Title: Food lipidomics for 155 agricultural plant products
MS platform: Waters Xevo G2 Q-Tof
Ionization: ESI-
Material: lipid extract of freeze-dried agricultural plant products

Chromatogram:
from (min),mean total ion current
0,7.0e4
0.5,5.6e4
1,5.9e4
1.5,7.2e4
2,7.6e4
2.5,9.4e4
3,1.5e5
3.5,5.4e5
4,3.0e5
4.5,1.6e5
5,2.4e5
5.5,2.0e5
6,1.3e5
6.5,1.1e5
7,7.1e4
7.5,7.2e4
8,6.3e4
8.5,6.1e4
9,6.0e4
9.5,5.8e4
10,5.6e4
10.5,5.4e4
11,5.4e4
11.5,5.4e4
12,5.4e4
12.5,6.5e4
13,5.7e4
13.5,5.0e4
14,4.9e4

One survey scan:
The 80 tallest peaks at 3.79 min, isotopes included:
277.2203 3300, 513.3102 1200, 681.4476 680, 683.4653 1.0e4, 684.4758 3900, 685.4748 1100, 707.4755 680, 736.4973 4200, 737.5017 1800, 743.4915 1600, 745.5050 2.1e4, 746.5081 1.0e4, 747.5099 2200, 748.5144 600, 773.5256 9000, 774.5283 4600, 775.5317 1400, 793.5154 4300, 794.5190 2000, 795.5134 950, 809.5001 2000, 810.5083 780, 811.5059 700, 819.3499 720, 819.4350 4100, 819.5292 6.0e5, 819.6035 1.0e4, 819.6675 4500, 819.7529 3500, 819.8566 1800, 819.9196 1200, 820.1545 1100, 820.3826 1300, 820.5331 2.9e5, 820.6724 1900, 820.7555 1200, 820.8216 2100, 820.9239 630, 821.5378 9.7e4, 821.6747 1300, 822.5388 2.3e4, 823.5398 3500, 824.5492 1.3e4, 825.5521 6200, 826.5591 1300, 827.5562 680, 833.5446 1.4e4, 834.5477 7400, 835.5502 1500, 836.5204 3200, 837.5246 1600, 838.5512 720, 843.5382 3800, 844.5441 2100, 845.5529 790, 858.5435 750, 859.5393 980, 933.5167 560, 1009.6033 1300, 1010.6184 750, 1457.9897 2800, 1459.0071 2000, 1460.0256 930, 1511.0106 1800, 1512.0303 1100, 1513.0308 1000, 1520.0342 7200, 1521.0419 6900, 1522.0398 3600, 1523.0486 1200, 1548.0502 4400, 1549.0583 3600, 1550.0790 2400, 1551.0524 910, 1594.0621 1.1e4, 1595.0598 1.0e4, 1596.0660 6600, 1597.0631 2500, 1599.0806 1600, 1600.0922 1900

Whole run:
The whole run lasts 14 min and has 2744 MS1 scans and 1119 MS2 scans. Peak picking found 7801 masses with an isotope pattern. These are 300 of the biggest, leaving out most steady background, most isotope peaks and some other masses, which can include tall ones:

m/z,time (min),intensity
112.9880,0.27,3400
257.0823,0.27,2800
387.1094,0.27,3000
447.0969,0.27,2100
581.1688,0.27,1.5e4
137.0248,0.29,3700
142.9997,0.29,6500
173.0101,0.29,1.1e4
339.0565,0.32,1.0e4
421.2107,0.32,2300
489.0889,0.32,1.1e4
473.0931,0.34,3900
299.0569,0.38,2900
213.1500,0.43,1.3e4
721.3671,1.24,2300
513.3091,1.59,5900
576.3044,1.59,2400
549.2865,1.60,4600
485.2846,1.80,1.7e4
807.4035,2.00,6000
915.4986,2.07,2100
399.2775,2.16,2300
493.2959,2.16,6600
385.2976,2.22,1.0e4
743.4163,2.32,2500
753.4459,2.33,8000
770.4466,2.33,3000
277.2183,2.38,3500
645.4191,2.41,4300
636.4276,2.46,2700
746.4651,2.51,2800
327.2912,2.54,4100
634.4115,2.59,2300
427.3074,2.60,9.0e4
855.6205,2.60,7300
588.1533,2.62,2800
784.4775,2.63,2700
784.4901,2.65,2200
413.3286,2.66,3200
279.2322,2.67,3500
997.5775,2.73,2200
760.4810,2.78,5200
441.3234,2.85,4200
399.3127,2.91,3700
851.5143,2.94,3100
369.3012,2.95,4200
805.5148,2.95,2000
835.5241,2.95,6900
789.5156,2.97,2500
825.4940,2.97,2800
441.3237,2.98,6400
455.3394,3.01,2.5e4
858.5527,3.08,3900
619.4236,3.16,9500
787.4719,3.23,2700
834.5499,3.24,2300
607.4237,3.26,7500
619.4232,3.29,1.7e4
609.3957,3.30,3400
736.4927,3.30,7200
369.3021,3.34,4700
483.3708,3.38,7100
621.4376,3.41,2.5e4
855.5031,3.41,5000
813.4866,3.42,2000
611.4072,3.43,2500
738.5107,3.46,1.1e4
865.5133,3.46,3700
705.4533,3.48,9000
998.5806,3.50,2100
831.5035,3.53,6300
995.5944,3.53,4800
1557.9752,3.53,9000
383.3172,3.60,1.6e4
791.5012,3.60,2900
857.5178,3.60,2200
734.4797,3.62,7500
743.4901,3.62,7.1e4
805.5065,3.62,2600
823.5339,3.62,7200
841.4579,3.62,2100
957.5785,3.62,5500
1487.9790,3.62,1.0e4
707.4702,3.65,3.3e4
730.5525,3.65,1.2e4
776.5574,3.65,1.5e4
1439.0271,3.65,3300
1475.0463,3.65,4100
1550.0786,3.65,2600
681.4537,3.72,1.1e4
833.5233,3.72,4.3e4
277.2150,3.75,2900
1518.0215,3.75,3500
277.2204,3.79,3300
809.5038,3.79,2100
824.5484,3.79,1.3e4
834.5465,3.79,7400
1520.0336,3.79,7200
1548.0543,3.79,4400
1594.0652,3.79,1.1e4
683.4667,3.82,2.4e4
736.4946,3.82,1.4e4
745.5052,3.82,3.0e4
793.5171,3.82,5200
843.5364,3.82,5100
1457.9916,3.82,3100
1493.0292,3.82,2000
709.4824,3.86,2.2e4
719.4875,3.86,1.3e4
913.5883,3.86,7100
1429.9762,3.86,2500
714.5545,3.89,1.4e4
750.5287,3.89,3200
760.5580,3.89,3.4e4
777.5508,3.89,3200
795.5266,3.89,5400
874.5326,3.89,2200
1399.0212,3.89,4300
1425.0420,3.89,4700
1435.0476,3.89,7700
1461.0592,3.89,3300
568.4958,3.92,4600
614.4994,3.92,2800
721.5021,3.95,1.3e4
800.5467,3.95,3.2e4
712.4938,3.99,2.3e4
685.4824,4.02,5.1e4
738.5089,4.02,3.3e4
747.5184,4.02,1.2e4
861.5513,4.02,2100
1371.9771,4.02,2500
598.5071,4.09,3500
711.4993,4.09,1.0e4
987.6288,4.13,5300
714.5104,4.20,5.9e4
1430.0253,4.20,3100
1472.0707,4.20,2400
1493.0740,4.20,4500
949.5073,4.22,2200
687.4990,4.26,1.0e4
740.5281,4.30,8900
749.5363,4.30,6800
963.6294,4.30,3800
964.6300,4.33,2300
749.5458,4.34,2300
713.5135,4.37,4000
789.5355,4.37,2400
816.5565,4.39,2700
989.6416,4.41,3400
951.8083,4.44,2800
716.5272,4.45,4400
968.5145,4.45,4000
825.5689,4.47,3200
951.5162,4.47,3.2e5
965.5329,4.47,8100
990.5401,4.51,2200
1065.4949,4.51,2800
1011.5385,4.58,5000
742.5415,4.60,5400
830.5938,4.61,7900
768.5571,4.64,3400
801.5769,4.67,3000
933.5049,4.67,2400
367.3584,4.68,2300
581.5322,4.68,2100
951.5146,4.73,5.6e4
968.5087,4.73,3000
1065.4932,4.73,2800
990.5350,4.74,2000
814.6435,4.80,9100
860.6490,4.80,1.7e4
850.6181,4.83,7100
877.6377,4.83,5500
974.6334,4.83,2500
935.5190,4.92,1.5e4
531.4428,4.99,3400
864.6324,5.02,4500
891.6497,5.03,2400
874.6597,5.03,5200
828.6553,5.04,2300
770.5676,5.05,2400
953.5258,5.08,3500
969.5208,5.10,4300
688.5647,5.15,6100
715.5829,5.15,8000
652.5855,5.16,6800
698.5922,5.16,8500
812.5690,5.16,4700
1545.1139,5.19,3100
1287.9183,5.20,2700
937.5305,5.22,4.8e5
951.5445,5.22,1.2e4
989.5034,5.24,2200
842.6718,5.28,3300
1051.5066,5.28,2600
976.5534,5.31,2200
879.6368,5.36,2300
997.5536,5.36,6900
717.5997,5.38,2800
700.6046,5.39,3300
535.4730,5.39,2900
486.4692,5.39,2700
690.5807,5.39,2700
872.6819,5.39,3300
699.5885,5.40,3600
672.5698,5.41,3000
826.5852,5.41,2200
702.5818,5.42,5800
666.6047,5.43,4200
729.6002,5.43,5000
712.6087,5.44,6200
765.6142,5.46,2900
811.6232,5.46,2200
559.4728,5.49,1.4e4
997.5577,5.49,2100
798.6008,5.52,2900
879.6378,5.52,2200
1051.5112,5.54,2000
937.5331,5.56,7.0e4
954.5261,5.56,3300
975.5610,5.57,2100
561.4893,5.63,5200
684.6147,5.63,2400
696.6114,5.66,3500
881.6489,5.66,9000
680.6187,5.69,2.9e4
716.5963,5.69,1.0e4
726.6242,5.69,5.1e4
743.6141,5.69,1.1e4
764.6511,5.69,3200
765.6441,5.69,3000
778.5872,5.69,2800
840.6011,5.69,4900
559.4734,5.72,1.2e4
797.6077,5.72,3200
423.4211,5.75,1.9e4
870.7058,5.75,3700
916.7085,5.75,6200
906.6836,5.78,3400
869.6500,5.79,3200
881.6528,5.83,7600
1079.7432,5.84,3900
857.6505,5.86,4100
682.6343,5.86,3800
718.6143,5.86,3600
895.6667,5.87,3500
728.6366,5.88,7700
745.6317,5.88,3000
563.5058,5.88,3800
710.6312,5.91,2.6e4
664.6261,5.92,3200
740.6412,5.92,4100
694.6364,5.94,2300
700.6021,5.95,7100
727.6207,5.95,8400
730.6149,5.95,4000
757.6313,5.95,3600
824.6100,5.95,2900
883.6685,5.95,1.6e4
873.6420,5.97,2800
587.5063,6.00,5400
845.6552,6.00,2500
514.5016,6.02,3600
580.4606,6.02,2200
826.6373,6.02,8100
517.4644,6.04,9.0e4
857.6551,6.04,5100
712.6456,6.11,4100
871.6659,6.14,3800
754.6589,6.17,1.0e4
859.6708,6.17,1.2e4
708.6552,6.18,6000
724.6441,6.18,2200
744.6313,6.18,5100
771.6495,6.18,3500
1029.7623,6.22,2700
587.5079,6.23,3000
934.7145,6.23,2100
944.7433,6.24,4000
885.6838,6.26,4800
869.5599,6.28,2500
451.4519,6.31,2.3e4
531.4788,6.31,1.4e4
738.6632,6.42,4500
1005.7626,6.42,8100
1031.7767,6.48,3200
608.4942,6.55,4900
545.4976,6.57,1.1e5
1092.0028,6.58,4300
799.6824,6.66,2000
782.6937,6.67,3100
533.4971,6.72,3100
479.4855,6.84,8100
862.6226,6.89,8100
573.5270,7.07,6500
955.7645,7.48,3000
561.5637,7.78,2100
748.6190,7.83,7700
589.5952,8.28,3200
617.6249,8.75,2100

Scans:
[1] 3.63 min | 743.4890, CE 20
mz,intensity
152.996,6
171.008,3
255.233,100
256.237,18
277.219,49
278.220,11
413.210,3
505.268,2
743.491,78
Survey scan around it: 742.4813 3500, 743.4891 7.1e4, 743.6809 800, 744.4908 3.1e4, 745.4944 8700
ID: phosphatidylglycerol (or its isomer BMP); PG 16:0_18:3; C40H73O10P; [M-H]-.
Fragment ions:
152.996 C3H6O5P-
255.233 C16H31O2-
277.219 C18H29O2-
743.491 precursor

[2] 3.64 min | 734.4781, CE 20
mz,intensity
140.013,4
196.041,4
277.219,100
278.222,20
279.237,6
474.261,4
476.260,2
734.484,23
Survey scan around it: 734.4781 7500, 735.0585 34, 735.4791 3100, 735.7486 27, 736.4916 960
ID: [M-H]- of PE 18:3_18:3, C41H70NO8P (rule-based lipid annotation).
Fragment ions:
277.219 C18H29O2-
734.484 precursor

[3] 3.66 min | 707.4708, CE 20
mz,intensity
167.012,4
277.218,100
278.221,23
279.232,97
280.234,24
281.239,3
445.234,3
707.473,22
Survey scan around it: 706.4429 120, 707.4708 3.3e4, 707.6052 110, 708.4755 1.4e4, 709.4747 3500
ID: Ion C40H68O8P-, likely [M-H]- of C40H69O8P; structure open. Likely class: Glycerophospholipids.
Fragment ions:
167.012 C4H8O5P-
277.218 C18H29O2-
279.232 C18H31O2-
707.473 precursor
Possible structures for C40H69O8P [M-H]- (probability):
CCCCCC=CCC=CCC=CCCCCC(=O)OCC(COP(=O)(O)OC)OC(=O)CCCCCCCC=CCC=CCCCCC (in silico) 0.16
not listed 0.84

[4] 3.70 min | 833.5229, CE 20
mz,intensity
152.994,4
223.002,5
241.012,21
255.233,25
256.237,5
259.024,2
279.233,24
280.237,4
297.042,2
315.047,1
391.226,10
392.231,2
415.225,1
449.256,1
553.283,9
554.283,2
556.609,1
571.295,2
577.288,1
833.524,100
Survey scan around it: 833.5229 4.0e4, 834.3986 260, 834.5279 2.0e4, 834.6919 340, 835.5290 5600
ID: The fragments point to phosphatidylinositol: PI 16:0_18:2, C43H79O13P, [M-H]-.
Fragment ions:
241.012 C6H10O8P-
255.233 C16H31O2-
279.233 C18H31O2-
297.042 C16H9O6-
833.524 precursor

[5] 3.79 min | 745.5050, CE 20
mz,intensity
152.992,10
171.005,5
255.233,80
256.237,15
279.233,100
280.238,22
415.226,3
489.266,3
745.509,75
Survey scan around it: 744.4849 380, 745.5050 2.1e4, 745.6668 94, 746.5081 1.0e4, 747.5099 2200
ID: Ion C40H74O10P-, likely [M-H]- of C40H75O10P; structure open. Likely class: Glycerophospholipids.
Fragment ions:
171.005 C3H8O6P-
255.233 C16H31O2-
279.233 C18H31O2-
745.509 precursor

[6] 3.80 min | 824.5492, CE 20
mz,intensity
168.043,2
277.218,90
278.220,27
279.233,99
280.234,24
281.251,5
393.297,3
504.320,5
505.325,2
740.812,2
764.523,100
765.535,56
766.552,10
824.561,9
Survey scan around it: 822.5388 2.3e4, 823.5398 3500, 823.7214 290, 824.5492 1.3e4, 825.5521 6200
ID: Lipid: PC 18:2_18:3 (C44H78NO8P, [M+HCOO]-).
Fragment ions:
277.218 C18H29O2-
279.233 C18H31O2-
764.523 C43H75NO8P- (loss of C2H4O2)

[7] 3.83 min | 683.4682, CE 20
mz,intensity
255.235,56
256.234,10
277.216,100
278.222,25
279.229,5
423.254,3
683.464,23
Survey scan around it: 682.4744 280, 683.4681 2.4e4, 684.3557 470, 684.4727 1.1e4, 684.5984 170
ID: *OCC(COP(=O)(O)OC)O* with * = 2 chains, 34:3 in total, C38H69O8P, [M-H]- (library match).
Fragment ions:
255.235 C16H31O2-
277.216 C18H29O2-
683.464 precursor

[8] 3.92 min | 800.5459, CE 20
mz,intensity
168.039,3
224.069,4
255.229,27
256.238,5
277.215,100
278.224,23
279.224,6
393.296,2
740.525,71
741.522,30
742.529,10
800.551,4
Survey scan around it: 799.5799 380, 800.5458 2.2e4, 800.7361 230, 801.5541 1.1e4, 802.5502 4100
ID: Ion C43H79NO10P-, likely [M+HCOO]- of C42H78NO8P; structure open. Likely class: Glycerophospholipids.
Fragment ions:
277.215 C18H29O2-
740.525 C41H75NO8P- (loss of C2H4O2)
800.551 precursor

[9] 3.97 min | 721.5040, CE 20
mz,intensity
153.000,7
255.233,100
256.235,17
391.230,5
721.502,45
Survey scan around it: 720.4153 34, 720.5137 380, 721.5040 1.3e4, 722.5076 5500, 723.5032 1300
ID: [M-H]- of PG 16:0_16:0, C38H75O10P; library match, given at the level the spectrum supports.
Fragment ions:
255.233 C16H31O2-
721.502 precursor

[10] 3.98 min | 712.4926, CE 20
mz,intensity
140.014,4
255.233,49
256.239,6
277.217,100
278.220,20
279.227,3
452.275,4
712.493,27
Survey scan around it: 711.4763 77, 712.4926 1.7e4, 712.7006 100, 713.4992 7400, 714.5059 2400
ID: Ion C39H71NO8P-, likely [M-H]- of C39H72NO8P; structure open. Likely class: Glycerophospholipids.
Fragment ions:
255.233 C16H31O2-
277.217 C18H29O2-
452.275 C21H43NO7P-
712.493 precursor

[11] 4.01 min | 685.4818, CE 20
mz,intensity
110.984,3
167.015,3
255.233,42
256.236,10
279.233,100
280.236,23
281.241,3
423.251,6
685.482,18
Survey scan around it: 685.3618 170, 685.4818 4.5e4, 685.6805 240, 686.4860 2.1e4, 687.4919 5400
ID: Ion C38H70O8P-, likely [M-H]- of C38H71O8P; structure open. Likely class: Glycerophospholipids.
Fragment ions:
255.233 C16H31O2-
279.233 C18H31O2-
423.251 C20H40O7P-
685.482 precursor
Possible structures for C38H71O8P [M-H]- (probability):
CCCCCC=CCC=CCCCCCCCC(=O)OCC(COP(=O)(O)OC)OC(=O)CCCCCCCCCCCCCCC (in silico) 0.13
CCCCCCC=CCCCCCCCC(=O)OCC(COP(=O)(O)OC)OC(=O)CCCCCCCC=CCCCCCCCC 0.11
CCCCCCCC=CCCCCCCCC(=O)OCC(COP(=O)(O)OC)OC(=O)CCCCCCCC=CCCCCCCC 0.04
not listed 0.72

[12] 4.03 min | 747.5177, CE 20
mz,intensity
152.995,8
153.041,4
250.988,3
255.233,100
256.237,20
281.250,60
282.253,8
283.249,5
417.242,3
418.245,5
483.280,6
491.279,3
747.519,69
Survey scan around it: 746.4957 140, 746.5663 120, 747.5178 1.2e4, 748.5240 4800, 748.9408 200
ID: Fragments are those of a phosphatidylglycerol (or its isomer BMP). Mass fits PG 16:0_18:1, C40H77O10P, as [M-H]-.
Fragment ions:
152.995 C3H6O5P-
255.233 C16H31O2-
281.250 C18H33O2-
747.519 precursor

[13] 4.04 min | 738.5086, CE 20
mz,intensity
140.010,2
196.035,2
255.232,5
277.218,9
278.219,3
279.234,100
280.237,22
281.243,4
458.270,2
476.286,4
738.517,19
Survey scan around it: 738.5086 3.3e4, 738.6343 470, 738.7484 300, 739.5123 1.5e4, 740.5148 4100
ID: Ion C41H73NO8P-, likely [M-H]- of C41H74NO8P; structure open. Likely class: Glycerophospholipids.
Fragment ions:
255.232 C16H31O2-
277.218 C18H29O2-
279.234 C18H31O2-
738.517 precursor

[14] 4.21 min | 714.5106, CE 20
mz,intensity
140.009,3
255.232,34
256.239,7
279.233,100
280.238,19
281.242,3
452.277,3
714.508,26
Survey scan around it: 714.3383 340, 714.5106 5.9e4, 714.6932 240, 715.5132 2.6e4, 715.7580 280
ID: Ion C39H73NO8P-, likely [M-H]- of C39H74NO8P; structure open. Likely class: Glycerophospholipids.
Fragment ions:
255.232 C16H31O2-
279.233 C18H31O2-
714.508 precursor

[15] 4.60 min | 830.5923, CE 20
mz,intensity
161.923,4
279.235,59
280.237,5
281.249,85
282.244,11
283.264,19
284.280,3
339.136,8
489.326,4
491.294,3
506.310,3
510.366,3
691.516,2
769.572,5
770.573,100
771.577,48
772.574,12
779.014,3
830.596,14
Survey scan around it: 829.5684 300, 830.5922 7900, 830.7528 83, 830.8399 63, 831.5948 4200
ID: Level 3: PC 18:1_18:1 | C44H84NO8P | [M+HCOO]-.
Fragment ions:
279.235 C18H31O2-
281.249 C18H33O2-
282.244 C17H32NO2-
283.264 C18H35O2-
770.573 C43H81NO8P- (loss of C2H4O2)
830.596 precursor

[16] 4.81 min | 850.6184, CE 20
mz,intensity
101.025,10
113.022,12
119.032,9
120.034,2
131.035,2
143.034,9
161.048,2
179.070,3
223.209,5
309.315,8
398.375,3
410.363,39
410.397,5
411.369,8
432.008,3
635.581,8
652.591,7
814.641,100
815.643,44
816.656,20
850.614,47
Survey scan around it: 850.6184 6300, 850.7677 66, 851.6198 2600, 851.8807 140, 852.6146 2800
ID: Lipid HexCer 40:1;O4 (C46H89NO10, [M+Cl]-); chains and positions are not fixed.
Fragment ions:
101.025 C4H5O3-
143.034 C6H7O4-
223.209 C15H27O-
309.315 C21H41O-
410.363 C25H48NO3-
635.581 C44H75O2-
652.591 C40H78NO5- (loss of C6H11ClO5)
814.641 C46H88NO10- (loss of HCl)
850.614 precursor

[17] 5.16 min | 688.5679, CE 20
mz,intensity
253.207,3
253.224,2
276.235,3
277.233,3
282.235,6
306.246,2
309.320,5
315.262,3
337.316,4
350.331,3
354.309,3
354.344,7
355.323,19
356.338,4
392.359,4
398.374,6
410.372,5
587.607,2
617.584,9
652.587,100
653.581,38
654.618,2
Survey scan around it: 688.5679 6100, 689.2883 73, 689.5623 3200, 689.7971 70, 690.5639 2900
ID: Tentatively the lipid Cer 40:1;O4 (C40H79NO5, [M+Cl]-). Another ion of the same compound would help confirm this.
Fragment ions:
355.323 C22H43O3-
652.587 C40H78NO5- (loss of HCl)

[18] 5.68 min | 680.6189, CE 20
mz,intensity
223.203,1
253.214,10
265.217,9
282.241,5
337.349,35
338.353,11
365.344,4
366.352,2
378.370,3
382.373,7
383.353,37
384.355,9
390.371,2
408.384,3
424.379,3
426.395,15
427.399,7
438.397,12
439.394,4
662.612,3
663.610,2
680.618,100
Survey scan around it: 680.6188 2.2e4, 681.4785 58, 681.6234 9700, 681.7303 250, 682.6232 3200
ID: Ion C42H82NO5-, likely [M-H]- of C42H83NO5; structure open. Likely class: Sphingolipids.
Fragment ions:
265.217 C17H29O2-
337.349 C23H45O-
365.344 C24H45O2-
383.353 C24H47O3-
408.384 C26H50NO2-
424.379 C26H50NO3-
426.395 C26H52NO3-
438.397 C27H52NO3-
662.612 C42H80NO4- (loss of H2O)
680.618 precursor

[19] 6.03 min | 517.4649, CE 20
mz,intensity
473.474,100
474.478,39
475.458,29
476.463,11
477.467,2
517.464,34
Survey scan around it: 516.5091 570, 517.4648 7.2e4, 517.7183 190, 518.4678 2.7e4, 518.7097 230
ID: Ion C34H61O3-, likely [M-H]- of C34H62O3; structure open.
Fragment ions:
473.474 C33H61O- (loss of CO2)
517.464 precursor
Possible structures for C34H62O3 [M-H]- (probability):
CCCCCCCCCCCCCCCCCCCCCCCCCCCCCc1cc(O)cc(=O)o1 (in silico) 0.13
CCCCCCCCCCCCCCCCCCCCCCCCCCC(C)Cc1cc(O)cc(=O)o1 (in silico) 0.03
not listed 0.84

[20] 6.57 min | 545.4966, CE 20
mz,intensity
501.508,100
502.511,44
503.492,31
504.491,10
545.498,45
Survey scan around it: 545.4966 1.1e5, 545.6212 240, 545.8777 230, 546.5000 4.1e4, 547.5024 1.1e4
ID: Ion C36H65O3-, likely [M-H]- of C36H66O3; structure open. Likely class: Pyrans.
Fragment ions:
501.508 C35H65O- (loss of CO2)
545.498 precursor
Possible structures for C36H66O3 [M-H]- (probability):
CCCCCCCCCCCCCCCCCCCCCCCCCCCCCCCc1cc(O)cc(=O)o1 (in silico) 0.12
not listed 0.88

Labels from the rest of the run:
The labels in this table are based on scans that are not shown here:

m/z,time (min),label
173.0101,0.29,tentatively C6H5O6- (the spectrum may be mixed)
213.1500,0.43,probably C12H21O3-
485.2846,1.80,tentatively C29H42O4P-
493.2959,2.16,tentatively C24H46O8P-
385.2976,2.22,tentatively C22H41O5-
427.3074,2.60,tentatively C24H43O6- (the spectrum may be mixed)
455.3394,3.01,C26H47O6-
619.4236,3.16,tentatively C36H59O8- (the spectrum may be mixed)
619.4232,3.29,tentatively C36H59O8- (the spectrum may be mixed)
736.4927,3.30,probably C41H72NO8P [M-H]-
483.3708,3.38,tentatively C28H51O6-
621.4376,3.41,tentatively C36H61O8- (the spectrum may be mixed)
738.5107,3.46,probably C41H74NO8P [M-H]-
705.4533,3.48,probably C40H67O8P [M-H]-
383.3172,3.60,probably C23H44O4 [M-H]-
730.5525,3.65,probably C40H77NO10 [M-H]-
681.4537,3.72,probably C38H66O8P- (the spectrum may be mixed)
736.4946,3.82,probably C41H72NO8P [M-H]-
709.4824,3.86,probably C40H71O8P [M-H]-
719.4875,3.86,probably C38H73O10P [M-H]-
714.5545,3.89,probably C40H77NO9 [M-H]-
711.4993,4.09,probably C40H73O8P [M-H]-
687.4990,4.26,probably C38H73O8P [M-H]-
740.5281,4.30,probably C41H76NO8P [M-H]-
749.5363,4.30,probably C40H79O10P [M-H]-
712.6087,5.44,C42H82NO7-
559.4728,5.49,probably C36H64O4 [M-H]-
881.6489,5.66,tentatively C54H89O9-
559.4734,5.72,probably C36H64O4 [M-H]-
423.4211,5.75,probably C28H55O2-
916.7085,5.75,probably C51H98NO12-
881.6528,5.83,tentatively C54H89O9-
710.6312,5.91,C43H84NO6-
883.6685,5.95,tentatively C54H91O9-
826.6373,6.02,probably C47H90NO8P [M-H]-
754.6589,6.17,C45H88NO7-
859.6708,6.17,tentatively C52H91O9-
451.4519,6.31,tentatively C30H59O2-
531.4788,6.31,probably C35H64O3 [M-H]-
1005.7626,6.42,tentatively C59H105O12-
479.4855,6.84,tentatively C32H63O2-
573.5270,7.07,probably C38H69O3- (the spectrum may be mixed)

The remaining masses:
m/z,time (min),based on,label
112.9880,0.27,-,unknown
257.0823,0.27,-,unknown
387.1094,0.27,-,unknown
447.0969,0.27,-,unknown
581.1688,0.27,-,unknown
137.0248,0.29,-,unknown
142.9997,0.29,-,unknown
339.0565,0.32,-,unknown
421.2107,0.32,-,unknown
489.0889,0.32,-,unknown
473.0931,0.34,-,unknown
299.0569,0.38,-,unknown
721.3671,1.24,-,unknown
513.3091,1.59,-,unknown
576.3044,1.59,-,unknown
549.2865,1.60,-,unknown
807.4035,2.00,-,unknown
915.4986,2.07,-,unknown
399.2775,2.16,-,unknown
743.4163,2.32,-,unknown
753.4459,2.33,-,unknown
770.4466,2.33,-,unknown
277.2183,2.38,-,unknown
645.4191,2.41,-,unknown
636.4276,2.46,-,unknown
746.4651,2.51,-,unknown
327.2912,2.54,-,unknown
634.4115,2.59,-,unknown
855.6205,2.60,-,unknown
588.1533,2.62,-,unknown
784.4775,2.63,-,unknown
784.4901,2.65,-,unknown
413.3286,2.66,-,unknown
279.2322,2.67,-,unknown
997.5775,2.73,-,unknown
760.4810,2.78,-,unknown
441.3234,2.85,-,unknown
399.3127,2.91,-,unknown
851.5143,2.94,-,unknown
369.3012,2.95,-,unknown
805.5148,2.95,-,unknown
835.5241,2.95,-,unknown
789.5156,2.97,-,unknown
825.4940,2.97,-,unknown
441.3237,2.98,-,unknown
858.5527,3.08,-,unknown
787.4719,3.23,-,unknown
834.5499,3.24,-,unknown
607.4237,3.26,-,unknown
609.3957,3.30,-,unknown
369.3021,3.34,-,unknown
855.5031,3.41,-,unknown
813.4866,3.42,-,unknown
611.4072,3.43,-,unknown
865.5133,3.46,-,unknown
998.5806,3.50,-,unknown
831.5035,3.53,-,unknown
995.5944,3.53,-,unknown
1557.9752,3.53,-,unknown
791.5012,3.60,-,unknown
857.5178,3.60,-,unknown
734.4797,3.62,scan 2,"PE 18:3_18:3, C41H70NO8P [M-H]-"
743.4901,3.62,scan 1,"PG 16:0_18:3 or its isomer BMP, C40H73O10P [M-H]-"
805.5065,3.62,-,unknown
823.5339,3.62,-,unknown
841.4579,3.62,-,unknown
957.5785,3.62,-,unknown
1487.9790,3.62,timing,probably [2M-H]- of the molecule that gives 743.4901 (PG 16:0_18:3 or its isomer BMP)
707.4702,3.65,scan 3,probably C40H69O8P [M-H]-
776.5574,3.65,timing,probably [M+HCOO]- of the molecule that gives 730.5525 (C40H77NO10)
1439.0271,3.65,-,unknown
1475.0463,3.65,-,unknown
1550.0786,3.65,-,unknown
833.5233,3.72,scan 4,"PI 16:0_18:2, C43H79O13P [M-H]-"
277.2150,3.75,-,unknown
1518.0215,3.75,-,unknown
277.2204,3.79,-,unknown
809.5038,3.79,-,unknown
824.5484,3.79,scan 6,"PC 18:2_18:3, C44H78NO8P [M+HCOO]-"
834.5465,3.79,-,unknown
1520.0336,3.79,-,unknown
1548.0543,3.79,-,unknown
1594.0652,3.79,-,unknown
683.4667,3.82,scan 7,probably C38H69O8P [M-H]-
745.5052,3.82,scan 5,probably C40H75O10P [M-H]-
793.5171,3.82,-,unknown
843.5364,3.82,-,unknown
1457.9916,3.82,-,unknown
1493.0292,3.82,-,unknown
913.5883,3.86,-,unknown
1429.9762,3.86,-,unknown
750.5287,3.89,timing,probably [M+Cl]- of the molecule that gives 714.5545 (C40H77NO9)
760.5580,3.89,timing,probably [M+HCOO]- of the molecule that gives 714.5545 (C40H77NO9)
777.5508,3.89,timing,probably [M+NO3]- of the molecule that gives 714.5545 (C40H77NO9)
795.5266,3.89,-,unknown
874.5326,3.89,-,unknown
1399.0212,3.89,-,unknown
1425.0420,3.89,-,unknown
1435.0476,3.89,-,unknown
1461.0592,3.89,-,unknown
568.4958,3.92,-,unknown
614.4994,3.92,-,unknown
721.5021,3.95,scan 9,"putatively PG 16:0_16:0 or its isomer BMP, C38H75O10P [M-H]-"
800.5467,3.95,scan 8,probably C42H78NO8P [M+HCOO]-
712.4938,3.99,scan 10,probably C39H72NO8P [M-H]-
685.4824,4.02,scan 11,probably C38H71O8P [M-H]-
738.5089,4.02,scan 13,probably C41H74NO8P [M-H]-
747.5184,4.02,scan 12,"PG 16:0_18:1 or its isomer BMP, C40H77O10P [M-H]-"
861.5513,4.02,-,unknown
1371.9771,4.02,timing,probably [2M-H]- of the molecule that gives 685.4824 (C38H71O8P)
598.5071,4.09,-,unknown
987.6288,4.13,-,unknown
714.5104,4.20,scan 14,probably C39H74NO8P [M-H]-
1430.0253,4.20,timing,probably [2M-H]- of the molecule that gives 714.5104 (C39H74NO8P)
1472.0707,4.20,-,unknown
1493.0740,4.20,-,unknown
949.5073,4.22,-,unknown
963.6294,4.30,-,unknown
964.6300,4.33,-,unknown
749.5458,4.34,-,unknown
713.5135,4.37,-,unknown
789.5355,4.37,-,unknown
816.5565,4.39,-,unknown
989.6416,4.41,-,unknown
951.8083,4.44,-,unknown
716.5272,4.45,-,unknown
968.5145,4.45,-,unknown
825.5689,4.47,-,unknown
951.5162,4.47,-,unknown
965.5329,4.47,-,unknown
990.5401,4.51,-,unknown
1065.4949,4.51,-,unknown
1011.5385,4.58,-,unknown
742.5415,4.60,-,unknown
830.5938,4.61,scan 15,"PC 18:1_18:1, C44H84NO8P [M+HCOO]-"
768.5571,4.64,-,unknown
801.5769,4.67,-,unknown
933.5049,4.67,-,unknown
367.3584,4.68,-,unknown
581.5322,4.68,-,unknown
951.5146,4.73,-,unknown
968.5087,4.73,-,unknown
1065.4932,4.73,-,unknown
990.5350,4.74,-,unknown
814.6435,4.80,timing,probably [M-H]- of the molecule that gives 850.6181 (HexCer 40:1;O4)
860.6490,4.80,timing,probably [M+HCOO]- of the molecule that gives 850.6181 (HexCer 40:1;O4)
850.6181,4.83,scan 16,"HexCer 40:1;O4, C46H89NO10 [M+Cl]-"
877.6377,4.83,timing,probably [M+NO3]- of the molecule that gives 850.6181 (HexCer 40:1;O4)
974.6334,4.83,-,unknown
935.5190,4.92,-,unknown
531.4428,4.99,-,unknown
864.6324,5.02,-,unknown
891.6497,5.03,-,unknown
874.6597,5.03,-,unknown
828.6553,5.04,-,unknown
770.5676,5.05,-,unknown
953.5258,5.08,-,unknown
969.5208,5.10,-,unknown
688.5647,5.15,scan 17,"tentatively Cer 40:1;O4, C40H79NO5 [M+Cl]-"
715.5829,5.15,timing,probably [M+NO3]- of the molecule that gives 688.5647 (tentatively Cer 40:1;O4)
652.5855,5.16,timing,probably [M-H]- of the molecule that gives 688.5647 (tentatively Cer 40:1;O4)
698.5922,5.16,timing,probably [M+HCOO]- of the molecule that gives 688.5647 (tentatively Cer 40:1;O4)
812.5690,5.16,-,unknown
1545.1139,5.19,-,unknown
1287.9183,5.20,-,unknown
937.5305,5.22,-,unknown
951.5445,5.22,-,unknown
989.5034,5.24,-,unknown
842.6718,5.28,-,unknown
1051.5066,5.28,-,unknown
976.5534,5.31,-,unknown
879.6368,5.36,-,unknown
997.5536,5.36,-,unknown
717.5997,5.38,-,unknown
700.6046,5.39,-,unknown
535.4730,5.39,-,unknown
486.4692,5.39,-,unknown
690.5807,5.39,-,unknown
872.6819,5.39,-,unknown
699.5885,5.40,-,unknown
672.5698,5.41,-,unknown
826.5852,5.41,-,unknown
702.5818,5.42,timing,probably [M+Cl]- of the molecule that gives 712.6087 (C41H81NO5)
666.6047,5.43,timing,probably [M-H]- of the molecule that gives 712.6087 (C41H81NO5)
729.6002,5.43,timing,probably [M+NO3]- of the molecule that gives 712.6087 (C41H81NO5)
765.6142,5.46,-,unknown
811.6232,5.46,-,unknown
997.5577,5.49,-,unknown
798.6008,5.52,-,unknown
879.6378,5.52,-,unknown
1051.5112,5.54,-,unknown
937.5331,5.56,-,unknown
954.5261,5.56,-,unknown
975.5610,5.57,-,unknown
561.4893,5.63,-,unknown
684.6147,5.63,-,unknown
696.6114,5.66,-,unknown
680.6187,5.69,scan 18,probably C42H83NO5 [M-H]-
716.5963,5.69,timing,probably [M+Cl]- of the molecule that gives 680.6187 (C42H83NO5)
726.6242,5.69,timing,probably [M+HCOO]- of the molecule that gives 680.6187 (C42H83NO5)
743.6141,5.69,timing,probably [M+NO3]- of the molecule that gives 680.6187 (C42H83NO5)
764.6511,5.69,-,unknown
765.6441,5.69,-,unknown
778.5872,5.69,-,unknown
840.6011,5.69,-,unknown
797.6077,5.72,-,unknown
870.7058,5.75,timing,probably [M-H]- of the molecule that gives 916.7085 (C50H97NO10)
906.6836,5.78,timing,probably [M+Cl]- of the molecule that gives 916.7085 (C50H97NO10)
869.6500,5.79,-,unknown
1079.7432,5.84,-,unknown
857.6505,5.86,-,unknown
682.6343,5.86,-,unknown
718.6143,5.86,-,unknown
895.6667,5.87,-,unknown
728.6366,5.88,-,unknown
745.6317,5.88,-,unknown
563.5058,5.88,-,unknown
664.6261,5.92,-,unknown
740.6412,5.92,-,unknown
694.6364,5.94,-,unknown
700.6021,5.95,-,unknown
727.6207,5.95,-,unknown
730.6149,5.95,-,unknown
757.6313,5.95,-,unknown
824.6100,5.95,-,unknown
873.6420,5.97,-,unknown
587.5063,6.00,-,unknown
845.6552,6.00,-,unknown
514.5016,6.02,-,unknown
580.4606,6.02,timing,probably [M+NO3]- of the molecule that gives 517.4644 (C34H62O3)
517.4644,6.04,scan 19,probably C34H62O3 [M-H]-
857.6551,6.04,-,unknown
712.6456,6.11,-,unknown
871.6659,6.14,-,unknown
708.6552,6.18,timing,probably [M-H]- of the molecule that gives 754.6589 (C44H87NO5)
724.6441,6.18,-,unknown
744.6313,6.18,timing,probably [M+Cl]- of the molecule that gives 754.6589 (C44H87NO5)
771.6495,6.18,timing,probably [M+NO3]- of the molecule that gives 754.6589 (C44H87NO5)
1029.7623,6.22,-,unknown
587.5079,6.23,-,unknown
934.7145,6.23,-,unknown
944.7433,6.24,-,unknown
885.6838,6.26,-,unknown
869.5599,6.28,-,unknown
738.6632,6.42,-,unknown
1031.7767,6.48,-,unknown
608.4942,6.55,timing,probably [M+NO3]- of the molecule that gives 545.4976 (C36H66O3)
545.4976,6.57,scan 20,probably C36H66O3 [M-H]-
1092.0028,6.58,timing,probably [2M-H]- of the molecule that gives 545.4976 (C36H66O3)
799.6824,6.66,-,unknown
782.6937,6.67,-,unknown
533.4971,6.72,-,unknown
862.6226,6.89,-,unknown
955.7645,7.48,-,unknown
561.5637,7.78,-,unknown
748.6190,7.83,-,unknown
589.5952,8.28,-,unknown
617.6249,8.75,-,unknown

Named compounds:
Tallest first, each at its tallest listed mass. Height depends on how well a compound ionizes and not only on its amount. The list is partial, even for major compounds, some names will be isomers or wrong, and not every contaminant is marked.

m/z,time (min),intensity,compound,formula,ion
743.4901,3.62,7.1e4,PG 16:0_18:3 or its isomer BMP,C40H73O10P,[M-H]-
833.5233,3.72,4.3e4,PI 16:0_18:2,C43H79O13P,[M-H]-
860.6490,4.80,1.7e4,HexCer 40:1;O4,C46H89NO10,probably [M+HCOO]-
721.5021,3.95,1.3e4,putatively PG 16:0_16:0 or its isomer BMP,C38H75O10P,[M-H]-
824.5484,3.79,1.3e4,PC 18:2_18:3,C44H78NO8P,[M+HCOO]-
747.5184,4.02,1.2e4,PG 16:0_18:1 or its isomer BMP,C40H77O10P,[M-H]-
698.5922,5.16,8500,tentatively Cer 40:1;O4,C40H79NO5,probably [M+HCOO]-
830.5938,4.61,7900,PC 18:1_18:1,C44H84NO8P,[M+HCOO]-
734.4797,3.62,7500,PE 18:3_18:3,C41H70NO8P,[M-H]-